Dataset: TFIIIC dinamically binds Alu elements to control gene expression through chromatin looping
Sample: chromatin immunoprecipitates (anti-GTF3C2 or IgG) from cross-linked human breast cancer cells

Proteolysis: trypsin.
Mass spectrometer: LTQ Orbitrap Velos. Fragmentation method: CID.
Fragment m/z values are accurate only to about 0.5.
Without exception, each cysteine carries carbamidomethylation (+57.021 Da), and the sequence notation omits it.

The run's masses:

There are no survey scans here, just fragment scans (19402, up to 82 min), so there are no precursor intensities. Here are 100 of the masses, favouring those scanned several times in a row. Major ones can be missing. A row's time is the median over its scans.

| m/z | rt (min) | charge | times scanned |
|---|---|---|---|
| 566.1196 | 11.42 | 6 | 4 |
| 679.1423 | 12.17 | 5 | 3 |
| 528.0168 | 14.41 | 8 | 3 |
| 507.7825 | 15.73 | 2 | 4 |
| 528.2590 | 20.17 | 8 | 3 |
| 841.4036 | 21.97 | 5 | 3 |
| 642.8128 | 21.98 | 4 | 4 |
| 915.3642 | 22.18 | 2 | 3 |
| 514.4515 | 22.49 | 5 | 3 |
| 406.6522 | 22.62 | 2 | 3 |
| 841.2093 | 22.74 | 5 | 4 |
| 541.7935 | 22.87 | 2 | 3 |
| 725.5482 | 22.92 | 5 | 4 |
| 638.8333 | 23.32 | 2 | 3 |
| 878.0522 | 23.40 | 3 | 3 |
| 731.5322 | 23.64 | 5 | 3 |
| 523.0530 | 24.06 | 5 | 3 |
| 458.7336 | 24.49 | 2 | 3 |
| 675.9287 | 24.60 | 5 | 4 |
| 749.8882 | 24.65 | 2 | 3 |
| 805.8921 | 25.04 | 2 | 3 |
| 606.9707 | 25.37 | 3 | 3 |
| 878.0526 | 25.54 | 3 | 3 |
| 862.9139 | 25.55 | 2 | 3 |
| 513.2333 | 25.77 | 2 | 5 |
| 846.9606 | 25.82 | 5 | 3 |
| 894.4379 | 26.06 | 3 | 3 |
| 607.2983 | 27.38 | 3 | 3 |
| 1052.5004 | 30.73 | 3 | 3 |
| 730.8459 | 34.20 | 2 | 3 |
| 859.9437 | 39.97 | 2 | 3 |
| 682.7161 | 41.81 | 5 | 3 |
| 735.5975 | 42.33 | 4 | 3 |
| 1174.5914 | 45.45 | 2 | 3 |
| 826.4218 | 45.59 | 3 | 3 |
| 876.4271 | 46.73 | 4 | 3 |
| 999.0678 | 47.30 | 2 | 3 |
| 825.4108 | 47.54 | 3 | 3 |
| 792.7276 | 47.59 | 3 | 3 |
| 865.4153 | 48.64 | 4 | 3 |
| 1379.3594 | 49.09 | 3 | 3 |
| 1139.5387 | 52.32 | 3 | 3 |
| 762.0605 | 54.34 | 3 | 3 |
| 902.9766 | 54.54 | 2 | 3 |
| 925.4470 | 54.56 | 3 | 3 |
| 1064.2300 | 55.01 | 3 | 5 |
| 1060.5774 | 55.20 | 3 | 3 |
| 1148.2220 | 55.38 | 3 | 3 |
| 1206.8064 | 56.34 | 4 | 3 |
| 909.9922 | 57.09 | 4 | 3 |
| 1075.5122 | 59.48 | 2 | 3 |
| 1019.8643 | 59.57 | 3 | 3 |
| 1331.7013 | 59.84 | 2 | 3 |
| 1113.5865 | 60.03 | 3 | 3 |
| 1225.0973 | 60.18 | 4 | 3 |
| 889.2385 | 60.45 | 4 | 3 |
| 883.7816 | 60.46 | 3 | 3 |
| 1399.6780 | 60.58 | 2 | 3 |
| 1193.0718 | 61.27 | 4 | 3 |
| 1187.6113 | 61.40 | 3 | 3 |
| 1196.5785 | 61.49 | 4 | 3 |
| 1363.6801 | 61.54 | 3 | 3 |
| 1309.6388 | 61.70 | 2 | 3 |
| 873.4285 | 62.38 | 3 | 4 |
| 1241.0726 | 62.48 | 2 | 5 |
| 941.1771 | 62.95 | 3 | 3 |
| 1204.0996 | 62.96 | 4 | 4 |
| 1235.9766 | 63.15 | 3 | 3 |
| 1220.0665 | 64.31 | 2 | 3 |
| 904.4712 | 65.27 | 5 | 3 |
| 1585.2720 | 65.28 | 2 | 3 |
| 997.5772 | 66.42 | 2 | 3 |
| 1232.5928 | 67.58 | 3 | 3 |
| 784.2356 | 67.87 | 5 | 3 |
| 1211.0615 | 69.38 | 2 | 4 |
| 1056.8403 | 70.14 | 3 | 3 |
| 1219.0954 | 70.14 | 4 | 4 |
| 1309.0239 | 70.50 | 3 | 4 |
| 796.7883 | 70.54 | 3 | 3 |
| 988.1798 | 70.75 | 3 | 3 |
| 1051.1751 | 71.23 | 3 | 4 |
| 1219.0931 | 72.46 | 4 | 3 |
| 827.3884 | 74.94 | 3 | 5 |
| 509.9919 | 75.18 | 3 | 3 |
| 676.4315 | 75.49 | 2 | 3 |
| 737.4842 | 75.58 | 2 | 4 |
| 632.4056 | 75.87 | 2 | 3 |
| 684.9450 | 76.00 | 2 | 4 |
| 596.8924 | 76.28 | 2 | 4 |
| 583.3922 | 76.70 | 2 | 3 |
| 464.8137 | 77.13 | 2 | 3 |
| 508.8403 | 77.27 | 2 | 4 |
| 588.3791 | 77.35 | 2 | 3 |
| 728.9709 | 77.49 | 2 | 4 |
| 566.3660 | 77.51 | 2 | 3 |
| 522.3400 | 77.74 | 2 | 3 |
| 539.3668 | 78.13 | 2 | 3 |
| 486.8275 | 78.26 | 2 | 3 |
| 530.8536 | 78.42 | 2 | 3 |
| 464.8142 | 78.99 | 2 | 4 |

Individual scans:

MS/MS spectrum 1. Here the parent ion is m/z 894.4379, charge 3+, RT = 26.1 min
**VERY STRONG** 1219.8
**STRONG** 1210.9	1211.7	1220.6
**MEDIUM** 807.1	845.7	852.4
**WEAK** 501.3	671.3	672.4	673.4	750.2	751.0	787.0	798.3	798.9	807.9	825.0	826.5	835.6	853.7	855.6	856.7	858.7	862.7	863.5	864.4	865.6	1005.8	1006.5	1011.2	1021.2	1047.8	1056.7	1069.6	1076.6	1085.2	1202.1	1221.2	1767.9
Fragment matches: {"1069.6": "y12", "671.3": "b5", "807.1": "b14++", "1021.2": "b19++", "1056.7": "b20++ +A", "1085.2": "b21++ +G", "1219.8": "b24++ +PGD", "1210.9": "b24-H2O++", "672.4": "b5 M+1"}
Leading candidate: QRQEEPPPGPQRPDQSAAAAGPGDPK
How sure: 90%
Protein: Telomerase RNA component interacting RNase (TRIR, Q9BQ61)

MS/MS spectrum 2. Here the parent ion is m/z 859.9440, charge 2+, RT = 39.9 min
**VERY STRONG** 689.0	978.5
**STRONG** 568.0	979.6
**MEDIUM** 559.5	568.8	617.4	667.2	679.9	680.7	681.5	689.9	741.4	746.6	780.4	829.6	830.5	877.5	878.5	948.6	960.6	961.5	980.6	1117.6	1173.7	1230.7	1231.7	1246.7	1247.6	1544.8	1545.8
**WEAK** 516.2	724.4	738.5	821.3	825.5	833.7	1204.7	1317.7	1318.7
Fragment matches: {"516.2": "y4", "617.4": "y5 +T", "780.4": "y6 +Y", "978.5": "y8 +PT", "689.0": "y11++ +IER", "746.6": "y12++ +D", "741.4": "b6", "1317.7": "b11", "1544.8": "b13 +LN", "960.6": "y8-H2O", "961.5": "y8-NH3", "1117.6": "y9-NH3", "1246.7": "y10-NH3", "679.9": "y11-H2O++", "724.4": "b6-NH3", "821.3": "b7-NH3", "568.0": "y9++ or b5-NH3", "979.6": "y8 M+1", "1247.6": "y10-NH3 M+1", "1318.7": "b11 M+1", "1545.8": "b13 M+1"}
Leading candidate: NLDIERPTYTNLNR
How sure: 99%
Protein: Tubulin alpha-1B chain (TUBA1B, P68363) (or a close relative)

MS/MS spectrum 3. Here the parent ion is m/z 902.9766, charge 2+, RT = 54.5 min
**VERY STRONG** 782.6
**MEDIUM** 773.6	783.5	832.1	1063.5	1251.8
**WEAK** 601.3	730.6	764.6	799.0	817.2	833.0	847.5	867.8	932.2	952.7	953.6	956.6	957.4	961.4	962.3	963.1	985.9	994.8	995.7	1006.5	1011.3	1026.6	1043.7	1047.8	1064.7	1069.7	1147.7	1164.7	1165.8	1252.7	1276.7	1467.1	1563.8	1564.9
Fragment matches: {"601.3": "y5", "1063.5": "y9", "1251.8": "y11 +ST", "1563.8": "y15", "782.6": "y15++", "832.1": "y16++ +V", "773.6": "y15-H2O++", "1047.8": "a12", "1064.7": "y9 M+1", "1252.7": "y11 M+1", "1564.9": "y15 M+1"}
Leading candidate: AAVPSGASTGIYEALELR
How sure: 99%
Protein: Alpha-enolase (ENO1, P06733) (or a close relative)

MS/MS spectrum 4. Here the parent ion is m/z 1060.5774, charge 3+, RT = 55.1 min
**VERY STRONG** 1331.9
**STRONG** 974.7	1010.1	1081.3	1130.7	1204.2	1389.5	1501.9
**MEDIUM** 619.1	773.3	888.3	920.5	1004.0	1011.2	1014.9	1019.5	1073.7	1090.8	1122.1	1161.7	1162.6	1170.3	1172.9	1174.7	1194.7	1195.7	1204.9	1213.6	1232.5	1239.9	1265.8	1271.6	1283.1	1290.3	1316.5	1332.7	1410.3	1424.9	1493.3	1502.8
Fragment matches: {"1194.7": "y13", "1265.8": "y14 +A", "974.7": "y22++", "1010.1": "y23++ +A", "1081.3": "y25++ +AA", "1130.7": "y26++ +V", "1204.2": "y27++ +F", "1239.9": "y28++ +A", "1283.1": "y29++ +S", "1331.9": "y30++ +P", "888.3": "y30+++", "1389.5": "y31++ +D", "1424.9": "y32++ +A", "773.3": "b8", "920.5": "b9 +F", "1019.5": "b10 +V", "1090.8": "b11 +A", "1161.7": "b12 +A", "1232.5": "b13 +A", "1162.6": "b12 M+1", "1195.7": "y13 M+1"}
Leading candidate: AFLADPSAFVAAAPVAAATTAAPAAAAAPAKVEAK
How sure: 90%
Protein: Large ribosomal subunit protein uL10 (RPLP0, P05388)

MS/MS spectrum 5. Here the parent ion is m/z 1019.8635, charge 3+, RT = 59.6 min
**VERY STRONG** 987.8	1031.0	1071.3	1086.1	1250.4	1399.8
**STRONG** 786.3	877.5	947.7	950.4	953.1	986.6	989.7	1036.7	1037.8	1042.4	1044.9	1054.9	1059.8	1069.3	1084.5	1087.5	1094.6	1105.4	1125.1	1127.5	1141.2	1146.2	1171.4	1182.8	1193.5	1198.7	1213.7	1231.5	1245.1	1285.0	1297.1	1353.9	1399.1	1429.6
Fragment matches: {"786.3": "y7", "986.6": "y9 +SI", "987.8": "y19++", "1297.1": "y25++", "1429.6": "y28++ +PPA", "1036.7": "b21++", "1193.5": "b24++ +SIN", "1250.4": "b25++ +L"}
Leading candidate: TVPPAVTGITFLSGGQSEEEASINLNAINK
How sure: 60%
Protein: Fructose-bisphosphate aldolase A (ALDOA, P04075), if the peptide is right

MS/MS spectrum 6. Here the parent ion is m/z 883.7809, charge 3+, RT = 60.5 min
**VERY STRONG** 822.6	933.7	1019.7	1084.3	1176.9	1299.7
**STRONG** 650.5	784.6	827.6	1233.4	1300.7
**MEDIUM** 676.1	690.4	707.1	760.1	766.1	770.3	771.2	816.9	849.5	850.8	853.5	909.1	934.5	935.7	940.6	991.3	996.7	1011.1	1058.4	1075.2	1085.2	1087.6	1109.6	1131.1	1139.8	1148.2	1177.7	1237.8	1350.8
Fragment matches: {"690.4": "y5", "853.5": "y6 +Y", "940.6": "y7 +S", "1087.6": "y8 +F", "1299.7": "y10 +PD", "650.5": "y10++", "707.1": "y11++ +L", "827.6": "y13++ +LK", "933.7": "y15++ +PD", "991.3": "y16++ +D", "1019.7": "y17++ +G", "1084.3": "y18++ +E", "1148.2": "y19++ +Q", "766.1": "y19+++", "1176.9": "y20++ +G", "1233.4": "y21++ +I", "822.6": "y21+++", "784.6": "b8", "1109.6": "b11 +PDL", "1237.8": "b12 +K", "1350.8": "b13 +L", "676.1": "b13++", "1300.7": "y10 M+1"}
Leading candidate: ALIGQEGDPDLKLPDFSYCILER
How sure: 99%
Protein: General transcription factor 3C polypeptide 1 (GTF3C1, Q12789)

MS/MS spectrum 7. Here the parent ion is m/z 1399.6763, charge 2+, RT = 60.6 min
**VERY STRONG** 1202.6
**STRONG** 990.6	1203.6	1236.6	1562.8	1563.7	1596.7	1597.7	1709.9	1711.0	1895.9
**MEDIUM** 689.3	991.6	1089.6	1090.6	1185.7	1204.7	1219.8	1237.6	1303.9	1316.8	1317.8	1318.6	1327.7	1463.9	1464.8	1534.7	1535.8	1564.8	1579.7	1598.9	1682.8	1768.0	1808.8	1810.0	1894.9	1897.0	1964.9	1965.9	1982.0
Fragment matches: {"689.3": "y6", "1089.6": "y11", "1236.6": "y12 +F", "1596.7": "y15 +NFV", "1808.8": "y17 +PD", "1964.9": "y18 +R", "1327.7": "y24++", "990.6": "b9", "1202.6": "b11 +PD", "1316.8": "b12 +N", "1463.9": "b13 +F", "1562.8": "b14 +V", "1709.9": "b15 +F", "1894.9": "b17 +GQ", "1982.0": "b18 +S", "1464.8": "y14-H2O", "1579.7": "y15-NH3", "1185.7": "b11-NH3", "991.6": "b9 M+1", "1090.6": "y11 M+1", "1203.6": "b11 M+1", "1237.6": "y12 M+1", "1563.7": "b14 M+1", "1597.7": "y15 M+1", "1711.0": "b15 M+1", "1810.0": "y17 M+1", "1895.9": "b17 M+1", "1965.9": "y18 M+1"}
Leading candidate: SGPFGQIFRPDNFVFGQSGAGNNWAK
How sure: 90%
Protein: Tubulin beta chain (TUBB, P07437) (or a close relative)

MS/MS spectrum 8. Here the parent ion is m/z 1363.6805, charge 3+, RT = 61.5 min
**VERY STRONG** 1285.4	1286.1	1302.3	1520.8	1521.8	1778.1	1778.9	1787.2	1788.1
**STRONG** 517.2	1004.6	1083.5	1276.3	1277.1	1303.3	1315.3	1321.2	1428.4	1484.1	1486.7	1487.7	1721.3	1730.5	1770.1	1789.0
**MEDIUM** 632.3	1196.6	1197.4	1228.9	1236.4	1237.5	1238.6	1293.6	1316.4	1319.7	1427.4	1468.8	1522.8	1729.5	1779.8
Fragment matches: {"517.2": "y5", "632.3": "y6 +D", "1520.8": "y14", "1196.6": "y21++", "1302.3": "y23++ +PN", "1427.4": "y25++ +HL", "1484.1": "y26++ +L", "1236.4": "b10", "1486.7": "b12 +HL", "1285.4": "b21++", "1729.5": "b29++", "1787.2": "b30++ +D", "1468.8": "b12-H2O", "1276.3": "b21-H2O++", "1778.1": "b30-H2O++", "1293.6": "y23-NH3++ or y23-H2O++", "1521.8": "y14 M+1"}
Leading candidate: EQQNAFYEILHLPNLTEEQRN[+0.9840]GFIQSLKDDPSVSK
How sure: 50%
Protein: Immunoglobulin G-binding protein A (spa, P38507, Staphylococcus aureus), a common contaminant, if the peptide is right

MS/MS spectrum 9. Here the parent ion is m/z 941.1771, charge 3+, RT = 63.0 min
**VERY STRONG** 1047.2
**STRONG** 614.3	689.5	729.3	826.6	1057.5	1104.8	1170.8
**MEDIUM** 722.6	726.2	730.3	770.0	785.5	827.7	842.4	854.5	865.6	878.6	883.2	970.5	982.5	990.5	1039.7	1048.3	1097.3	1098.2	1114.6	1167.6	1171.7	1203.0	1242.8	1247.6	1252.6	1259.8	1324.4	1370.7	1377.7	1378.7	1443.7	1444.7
Fragment matches: {"614.3": "y5", "729.3": "y6 +D", "842.4": "y7 +L", "970.5": "y8 +Q", "1057.5": "y9 +S", "1170.8": "y10 +I", "854.5": "y15++", "785.5": "b8", "1114.6": "b11 +EVT", "1242.8": "b12 +K", "1370.7": "b13 +Q", "770.0": "b15++ +PA", "826.6": "b16++ +I", "883.2": "b17++ +I", "990.5": "b19++ +SQ", "1047.2": "b20++ +L", "1104.8": "b21++ +D", "1203.0": "b23++ +PV", "1259.8": "b24++ +N", "1324.4": "b25++ +E", "730.3": "y6 M+1", "1171.7": "y10 M+1"}
Leading candidate: AAMEALVVEVTKQPAIISQLDPVNER
How sure: 99%
Protein: ATP-dependent RNA helicase A (DHX9, Q08211)

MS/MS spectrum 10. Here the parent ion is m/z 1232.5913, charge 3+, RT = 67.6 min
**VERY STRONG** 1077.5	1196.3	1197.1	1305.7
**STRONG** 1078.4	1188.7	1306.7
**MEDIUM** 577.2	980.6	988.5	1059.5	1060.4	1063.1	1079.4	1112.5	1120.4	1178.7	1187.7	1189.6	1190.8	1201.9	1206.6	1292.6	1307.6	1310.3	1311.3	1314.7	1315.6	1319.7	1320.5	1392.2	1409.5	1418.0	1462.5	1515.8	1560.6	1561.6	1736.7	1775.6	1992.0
Fragment matches: {"577.2": "y4", "1077.5": "y9", "1319.7": "y11 +LE", "1736.7": "y15", "1196.3": "y21++", "988.5": "b9", "1059.5": "b10 +A", "1305.7": "b12 +FV", "1515.8": "b14 +PI", "1310.3": "b24++", "1178.7": "a11", "1188.7": "b11-H2O or y10-H2O", "1206.6": "b11 or y10", "1560.6": "b29++ or y28++", "1078.4": "y9 M+1", "1306.7": "b12 M+1", "1320.5": "y11 M+1"}
Leading candidate: KIGYNPDTVAFVPISGWNGDNMLEPSANMPWFK
How sure: 90%
Protein: Elongation factor 1-alpha 1 (EEF1A1, P68104) (or a close relative)

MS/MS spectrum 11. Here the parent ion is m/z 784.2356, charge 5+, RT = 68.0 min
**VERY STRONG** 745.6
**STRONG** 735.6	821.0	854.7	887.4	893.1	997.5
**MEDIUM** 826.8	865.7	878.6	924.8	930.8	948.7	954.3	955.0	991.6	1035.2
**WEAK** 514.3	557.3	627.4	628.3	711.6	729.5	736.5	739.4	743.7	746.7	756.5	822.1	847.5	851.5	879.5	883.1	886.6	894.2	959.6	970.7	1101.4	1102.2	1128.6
Fragment matches: {"735.6": "y12++", "745.6": "y19+++", "821.0": "y21+++ +IL", "854.7": "y22+++ +T", "893.1": "y23+++ +D", "954.3": "y25+++ +AL", "997.5": "y26+++ +E", "1035.2": "y27+++ +L", "1128.6": "b12", "930.8": "y24+++ or b19-H2O++"}
Leading candidate: EGNASGVSLLEALDTILPPTRPTDKPLRLPLQDVYK
How sure: 80%
Protein: Elongation factor 1-alpha 2 (EEF1A2, Q05639), if the peptide is right

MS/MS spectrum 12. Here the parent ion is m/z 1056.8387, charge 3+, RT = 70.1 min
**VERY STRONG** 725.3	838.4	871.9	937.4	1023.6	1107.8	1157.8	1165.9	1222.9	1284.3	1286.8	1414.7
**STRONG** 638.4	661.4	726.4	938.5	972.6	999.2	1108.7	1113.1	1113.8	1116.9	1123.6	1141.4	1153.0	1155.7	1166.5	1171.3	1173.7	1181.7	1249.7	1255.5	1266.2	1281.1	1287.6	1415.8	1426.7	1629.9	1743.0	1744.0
Fragment matches: {"638.4": "y5", "725.3": "y6 +S", "838.4": "y7 +L", "937.4": "y8 +V", "1123.6": "y10 +SV", "1426.7": "y13 +SDT", "1141.4": "y20++", "1173.7": "b9", "1286.8": "b10 +L", "1414.7": "b11 +Q", "1629.9": "b13 +SQ", "1743.0": "b14 +I", "871.9": "b14++", "1023.6": "b17++ +SDT", "1116.9": "b19++ +SV", "1165.9": "b20++ +V", "1222.9": "b21++ +L", "1266.2": "b22++ +S", "1107.8": "b19-H2O++", "726.4": "y6 M+1", "938.5": "y8 M+1", "1287.6": "b10 M+1", "1415.8": "b11 M+1", "1744.0": "b14 M+1"}
Leading candidate: [-17.0265]-QLYEEEIRELQSQISDTSVVLSM[+15.9949]DNSR
How sure: 90%
Protein: Keratin, type II cytoskeletal 8 (KRT8, P05787) (or a close relative)

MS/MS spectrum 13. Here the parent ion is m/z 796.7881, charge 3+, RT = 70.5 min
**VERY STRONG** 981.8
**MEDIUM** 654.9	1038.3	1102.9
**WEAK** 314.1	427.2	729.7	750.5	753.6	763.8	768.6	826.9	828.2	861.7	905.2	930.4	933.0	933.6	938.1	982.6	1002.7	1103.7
Fragment matches: {"933.0": "y16++", "981.8": "y17++ +P", "654.9": "y17+++", "1038.3": "y18++ +L", "1102.9": "y19++ +E"}
Leading candidate: ALELPPLVVEGIELDQLDLRR
How sure: 90%
Protein: General transcription factor 3C polypeptide 3 (GTF3C3, Q9Y5Q9)

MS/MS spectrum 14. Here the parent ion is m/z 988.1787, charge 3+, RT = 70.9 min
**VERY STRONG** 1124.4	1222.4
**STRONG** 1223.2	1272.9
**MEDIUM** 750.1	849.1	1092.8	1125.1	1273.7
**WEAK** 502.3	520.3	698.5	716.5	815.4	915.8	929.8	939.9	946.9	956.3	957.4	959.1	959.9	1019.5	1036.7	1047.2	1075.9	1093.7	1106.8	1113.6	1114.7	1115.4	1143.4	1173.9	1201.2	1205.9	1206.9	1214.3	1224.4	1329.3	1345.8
Fragment matches: {"1124.4": "y22++", "750.1": "y22+++", "1173.9": "y23++ +V", "1222.4": "y24++ +P", "815.4": "y24+++", "1272.9": "y25++ +T", "520.3": "b5", "716.5": "b7 +PV", "502.3": "b5-H2O"}
Leading candidate: ASFITPVPGGVGPMTVAMLMQSTVESAKR
How sure: 90%
Protein: C-1-tetrahydrofolate synthase, cytoplasmic (MTHFD1, P11586)

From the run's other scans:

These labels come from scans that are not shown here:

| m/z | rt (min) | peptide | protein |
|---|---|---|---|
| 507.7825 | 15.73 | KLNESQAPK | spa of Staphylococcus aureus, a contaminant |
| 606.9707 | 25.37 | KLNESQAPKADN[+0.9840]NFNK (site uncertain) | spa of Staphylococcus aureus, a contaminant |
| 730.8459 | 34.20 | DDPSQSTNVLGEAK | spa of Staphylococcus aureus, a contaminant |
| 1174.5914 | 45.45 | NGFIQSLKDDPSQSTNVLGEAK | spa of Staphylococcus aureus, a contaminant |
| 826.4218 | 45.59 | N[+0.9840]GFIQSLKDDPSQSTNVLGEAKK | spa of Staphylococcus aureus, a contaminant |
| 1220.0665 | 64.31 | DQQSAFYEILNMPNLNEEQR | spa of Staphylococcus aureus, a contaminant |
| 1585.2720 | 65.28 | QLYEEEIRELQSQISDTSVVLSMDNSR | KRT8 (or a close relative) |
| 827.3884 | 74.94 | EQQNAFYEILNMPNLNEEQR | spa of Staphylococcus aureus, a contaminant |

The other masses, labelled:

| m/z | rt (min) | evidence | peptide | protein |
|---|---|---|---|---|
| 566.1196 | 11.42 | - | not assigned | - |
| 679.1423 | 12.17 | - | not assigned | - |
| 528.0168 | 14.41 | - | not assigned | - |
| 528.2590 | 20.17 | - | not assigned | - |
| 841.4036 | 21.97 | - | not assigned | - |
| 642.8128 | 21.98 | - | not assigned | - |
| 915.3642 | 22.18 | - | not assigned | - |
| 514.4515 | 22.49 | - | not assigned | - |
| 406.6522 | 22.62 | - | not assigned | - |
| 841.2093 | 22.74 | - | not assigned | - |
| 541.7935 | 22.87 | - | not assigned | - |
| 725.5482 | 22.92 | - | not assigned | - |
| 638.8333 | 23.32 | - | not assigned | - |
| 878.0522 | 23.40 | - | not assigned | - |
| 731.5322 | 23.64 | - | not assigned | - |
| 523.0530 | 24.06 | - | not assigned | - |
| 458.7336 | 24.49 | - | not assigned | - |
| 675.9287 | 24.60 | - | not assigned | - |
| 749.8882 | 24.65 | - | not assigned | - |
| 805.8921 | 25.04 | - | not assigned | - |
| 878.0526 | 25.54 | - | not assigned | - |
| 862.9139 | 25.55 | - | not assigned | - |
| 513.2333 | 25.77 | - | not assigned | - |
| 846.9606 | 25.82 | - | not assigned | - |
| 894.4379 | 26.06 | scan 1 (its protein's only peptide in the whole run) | QRQEEPPPGPQRPDQSAAAAGPGDPK | TRIR (rests on one peptide) |
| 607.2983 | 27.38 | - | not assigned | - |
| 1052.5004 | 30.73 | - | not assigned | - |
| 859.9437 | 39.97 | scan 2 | NLDIERPTYTNLNR | TUBA1B (or a close relative) |
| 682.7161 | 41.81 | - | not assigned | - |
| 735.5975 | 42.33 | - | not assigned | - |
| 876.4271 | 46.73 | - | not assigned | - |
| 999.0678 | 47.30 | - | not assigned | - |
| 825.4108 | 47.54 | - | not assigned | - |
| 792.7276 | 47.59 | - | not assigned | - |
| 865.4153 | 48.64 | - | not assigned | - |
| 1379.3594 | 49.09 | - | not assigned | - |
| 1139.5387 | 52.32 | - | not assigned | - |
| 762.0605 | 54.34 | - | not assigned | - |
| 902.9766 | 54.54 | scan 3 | AAVPSGASTGIYEALELR | ENO1 (or a close relative) |
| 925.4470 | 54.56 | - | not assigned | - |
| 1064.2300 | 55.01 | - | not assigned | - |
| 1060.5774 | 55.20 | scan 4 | AFLADPSAFVAAAPVAAATTAAPAAAAAPAKVEAK | RPLP0 |
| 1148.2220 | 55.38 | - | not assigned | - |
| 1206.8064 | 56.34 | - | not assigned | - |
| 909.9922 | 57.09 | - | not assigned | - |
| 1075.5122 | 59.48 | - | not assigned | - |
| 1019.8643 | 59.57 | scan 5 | TVPPAVTGITFLSGGQSEEEASINLNAINK (uncertain) | ALDOA, if the peptide is right |
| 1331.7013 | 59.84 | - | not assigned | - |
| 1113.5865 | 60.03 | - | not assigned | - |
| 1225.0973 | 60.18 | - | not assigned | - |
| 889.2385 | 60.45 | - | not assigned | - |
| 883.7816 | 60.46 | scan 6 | ALIGQEGDPDLKLPDFSYCILER | GTF3C1 |
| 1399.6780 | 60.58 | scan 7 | SGPFGQIFRPDNFVFGQSGAGNNWAK | TUBB (or a close relative) |
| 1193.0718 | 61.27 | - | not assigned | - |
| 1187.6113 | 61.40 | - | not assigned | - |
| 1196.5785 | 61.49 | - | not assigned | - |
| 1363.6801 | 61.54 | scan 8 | EQQNAFYEILHLPNLTEEQRN[+0.9840]GFIQSLKDDPSVSK (only a guess) | spa of Staphylococcus aureus, a contaminant, if the peptide is right |
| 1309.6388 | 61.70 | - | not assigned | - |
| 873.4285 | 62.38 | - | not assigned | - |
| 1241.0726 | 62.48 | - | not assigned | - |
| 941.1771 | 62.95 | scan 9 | AAMEALVVEVTKQPAIISQLDPVNER | DHX9 |
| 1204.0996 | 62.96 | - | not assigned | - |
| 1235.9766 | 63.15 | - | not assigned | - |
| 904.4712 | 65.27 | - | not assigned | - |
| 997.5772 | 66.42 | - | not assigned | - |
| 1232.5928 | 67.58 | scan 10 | KIGYNPDTVAFVPISGWNGDNMLEPSANMPWFK | EEF1A1 (or a close relative) |
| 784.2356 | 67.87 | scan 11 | EGNASGVSLLEALDTILPPTRPTDKPLRLPLQDVYK (uncertain) | EEF1A2, if the peptide is right |
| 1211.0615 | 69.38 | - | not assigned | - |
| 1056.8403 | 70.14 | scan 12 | [-17.0265]-QLYEEEIRELQSQISDTSVVLSM[+15.9949]DNSR | KRT8 (or a close relative) |
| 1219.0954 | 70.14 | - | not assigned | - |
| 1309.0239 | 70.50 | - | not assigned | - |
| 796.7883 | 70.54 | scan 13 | ALELPPLVVEGIELDQLDLRR | GTF3C3 |
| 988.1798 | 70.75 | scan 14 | ASFITPVPGGVGPMTVAMLMQSTVESAKR | MTHFD1 |
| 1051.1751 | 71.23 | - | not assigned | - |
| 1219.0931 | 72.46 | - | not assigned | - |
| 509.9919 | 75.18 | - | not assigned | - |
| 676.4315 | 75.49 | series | likely an ethoxylated polymer, in a series with steps of C2H4O | - |
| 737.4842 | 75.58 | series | likely an ethoxylated polymer, in a series with steps of C2H4O | - |
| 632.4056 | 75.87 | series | likely an ethoxylated polymer, in a series with steps of C2H4O | - |
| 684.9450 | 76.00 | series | likely an ethoxylated polymer, in a series with steps of C2H4O | - |
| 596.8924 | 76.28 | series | likely an ethoxylated polymer, in a series with steps of C2H4O | - |
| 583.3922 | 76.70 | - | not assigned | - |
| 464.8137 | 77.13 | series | likely an ethoxylated polymer, in a series with steps of C2H4O | - |
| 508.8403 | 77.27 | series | likely an ethoxylated polymer, in a series with steps of C2H4O | - |
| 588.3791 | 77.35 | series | likely an ethoxylated polymer, in a series with steps of C2H4O | - |
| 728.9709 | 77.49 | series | likely an ethoxylated polymer, in a series with steps of C2H4O | - |
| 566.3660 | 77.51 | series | likely an ethoxylated polymer, in a series with steps of C2H4O | - |
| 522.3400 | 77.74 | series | likely an ethoxylated polymer, in a series with steps of C2H4O | - |
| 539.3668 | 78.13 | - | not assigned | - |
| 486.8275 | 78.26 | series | likely an ethoxylated polymer, in a series with steps of C2H4O | - |
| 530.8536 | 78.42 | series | likely an ethoxylated polymer, in a series with steps of C2H4O | - |
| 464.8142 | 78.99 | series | likely an ethoxylated polymer, in a series with steps of C2H4O | - |

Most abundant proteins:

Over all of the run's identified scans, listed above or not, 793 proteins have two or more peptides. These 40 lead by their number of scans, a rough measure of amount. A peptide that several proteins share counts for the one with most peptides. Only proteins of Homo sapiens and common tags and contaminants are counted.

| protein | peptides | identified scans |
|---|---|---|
| Immunoglobulin G-binding protein A (spa, P38507, Staphylococcus aureus), a common contaminant | 81 | 263 |
| Neuroblast differentiation-associated protein AHNAK (AHNAK, Q09666) | 109 | 137 |
| Plectin (PLEC, Q15149) | 100 | 117 |
| Fatty acid synthase (FASN, P49327) | 69 | 101 |
| Keratin, type II cytoskeletal 8 (KRT8, P05787) | 37 | 91 |
| Myosin-9 (MYH9, P35579) | 68 | 85 |
| Keratin, type I cytoskeletal 19 (KRT19, P08727) | 42 | 85 |
| General transcription factor 3C polypeptide 1 (GTF3C1, Q12789) | 60 | 81 |
| Heterogeneous nuclear ribonucleoproteins A2/B1 (HNRNPA2B1, P22626) | 33 | 69 |
| Heat shock protein HSP 90-alpha (HSP90AA1, P07900) | 38 | 59 |
| Actin, cytoplasmic 2 (ACTG1, P63261) (or a close relative) | 27 | 52 |
| Heat shock cognate 71 kDa protein (HSPA8, P11142) | 28 | 50 |
| Prelamin-A/C (LMNA, P02545) | 39 | 49 |
| Protease 1 (P15636, Achromobacter lyticus), a common contaminant | 20 | 46 |
| ATP synthase F(1) complex subunit beta, mitochondrial (ATP5F1B, P06576) | 25 | 44 |
| Pyruvate kinase PKM (PKM, P14618) | 24 | 44 |
| Clathrin heavy chain 1 (CLTC, Q00610) | 34 | 43 |
| Tubulin beta chain (TUBB, P07437) | 24 | 43 |
| Filamin-B (FLNB, O75369) | 36 | 42 |
| General transcription factor 3C polypeptide 4 (GTF3C4, Q9UKN8) | 25 | 40 |
| Heat shock protein beta-1 (HSPB1, P04792) | 23 | 40 |
| Heterogeneous nuclear ribonucleoprotein K (HNRNPK, P61978) | 21 | 40 |
| Isoform 2 of Tropomyosin alpha-3 chain (TPM3, P06753-2) | 22 | 38 |
| Elongation factor 2 (EEF2, P13639) | 31 | 37 |
| ATP synthase F(1) complex subunit alpha, mitochondrial (ATP5F1A, P25705) | 28 | 37 |
| Keratin, type I cytoskeletal 18 (KRT18, P05783) | 22 | 37 |
| Elongation factor 1-alpha 1 (EEF1A1, P68104) (or a close relative) | 17 | 35 |
| Annexin A2 (ANXA2, P07355) | 28 | 34 |
| Cytoplasmic dynein 1 heavy chain 1 (DYNC1H1, Q14204) | 26 | 33 |
| Tubulin alpha-1B chain (TUBA1B, P68363) (or a close relative) | 19 | 33 |
| Heterogeneous nuclear ribonucleoprotein U (HNRNPU, Q00839) | 20 | 32 |
| DNA-dependent protein kinase catalytic subunit (PRKDC, P78527) | 30 | 31 |
| Desmoplakin (DSP, P15924) | 28 | 31 |
| General transcription factor 3C polypeptide 2 (GTF3C2, Q8WUA4) | 18 | 31 |
| Fructose-bisphosphate aldolase A (ALDOA, P04075) | 16 | 31 |
| Alpha-enolase (ENO1, P06733) | 16 | 31 |
| Protein disulfide-isomerase (P4HB, P07237) | 22 | 30 |
| 60 kDa heat shock protein, mitochondrial (HSPD1, P10809) | 22 | 30 |
| Annexin A6 (ANXA6, P08133) | 26 | 29 |
| ATP-dependent RNA helicase A (DHX9, Q08211) | 24 | 29 |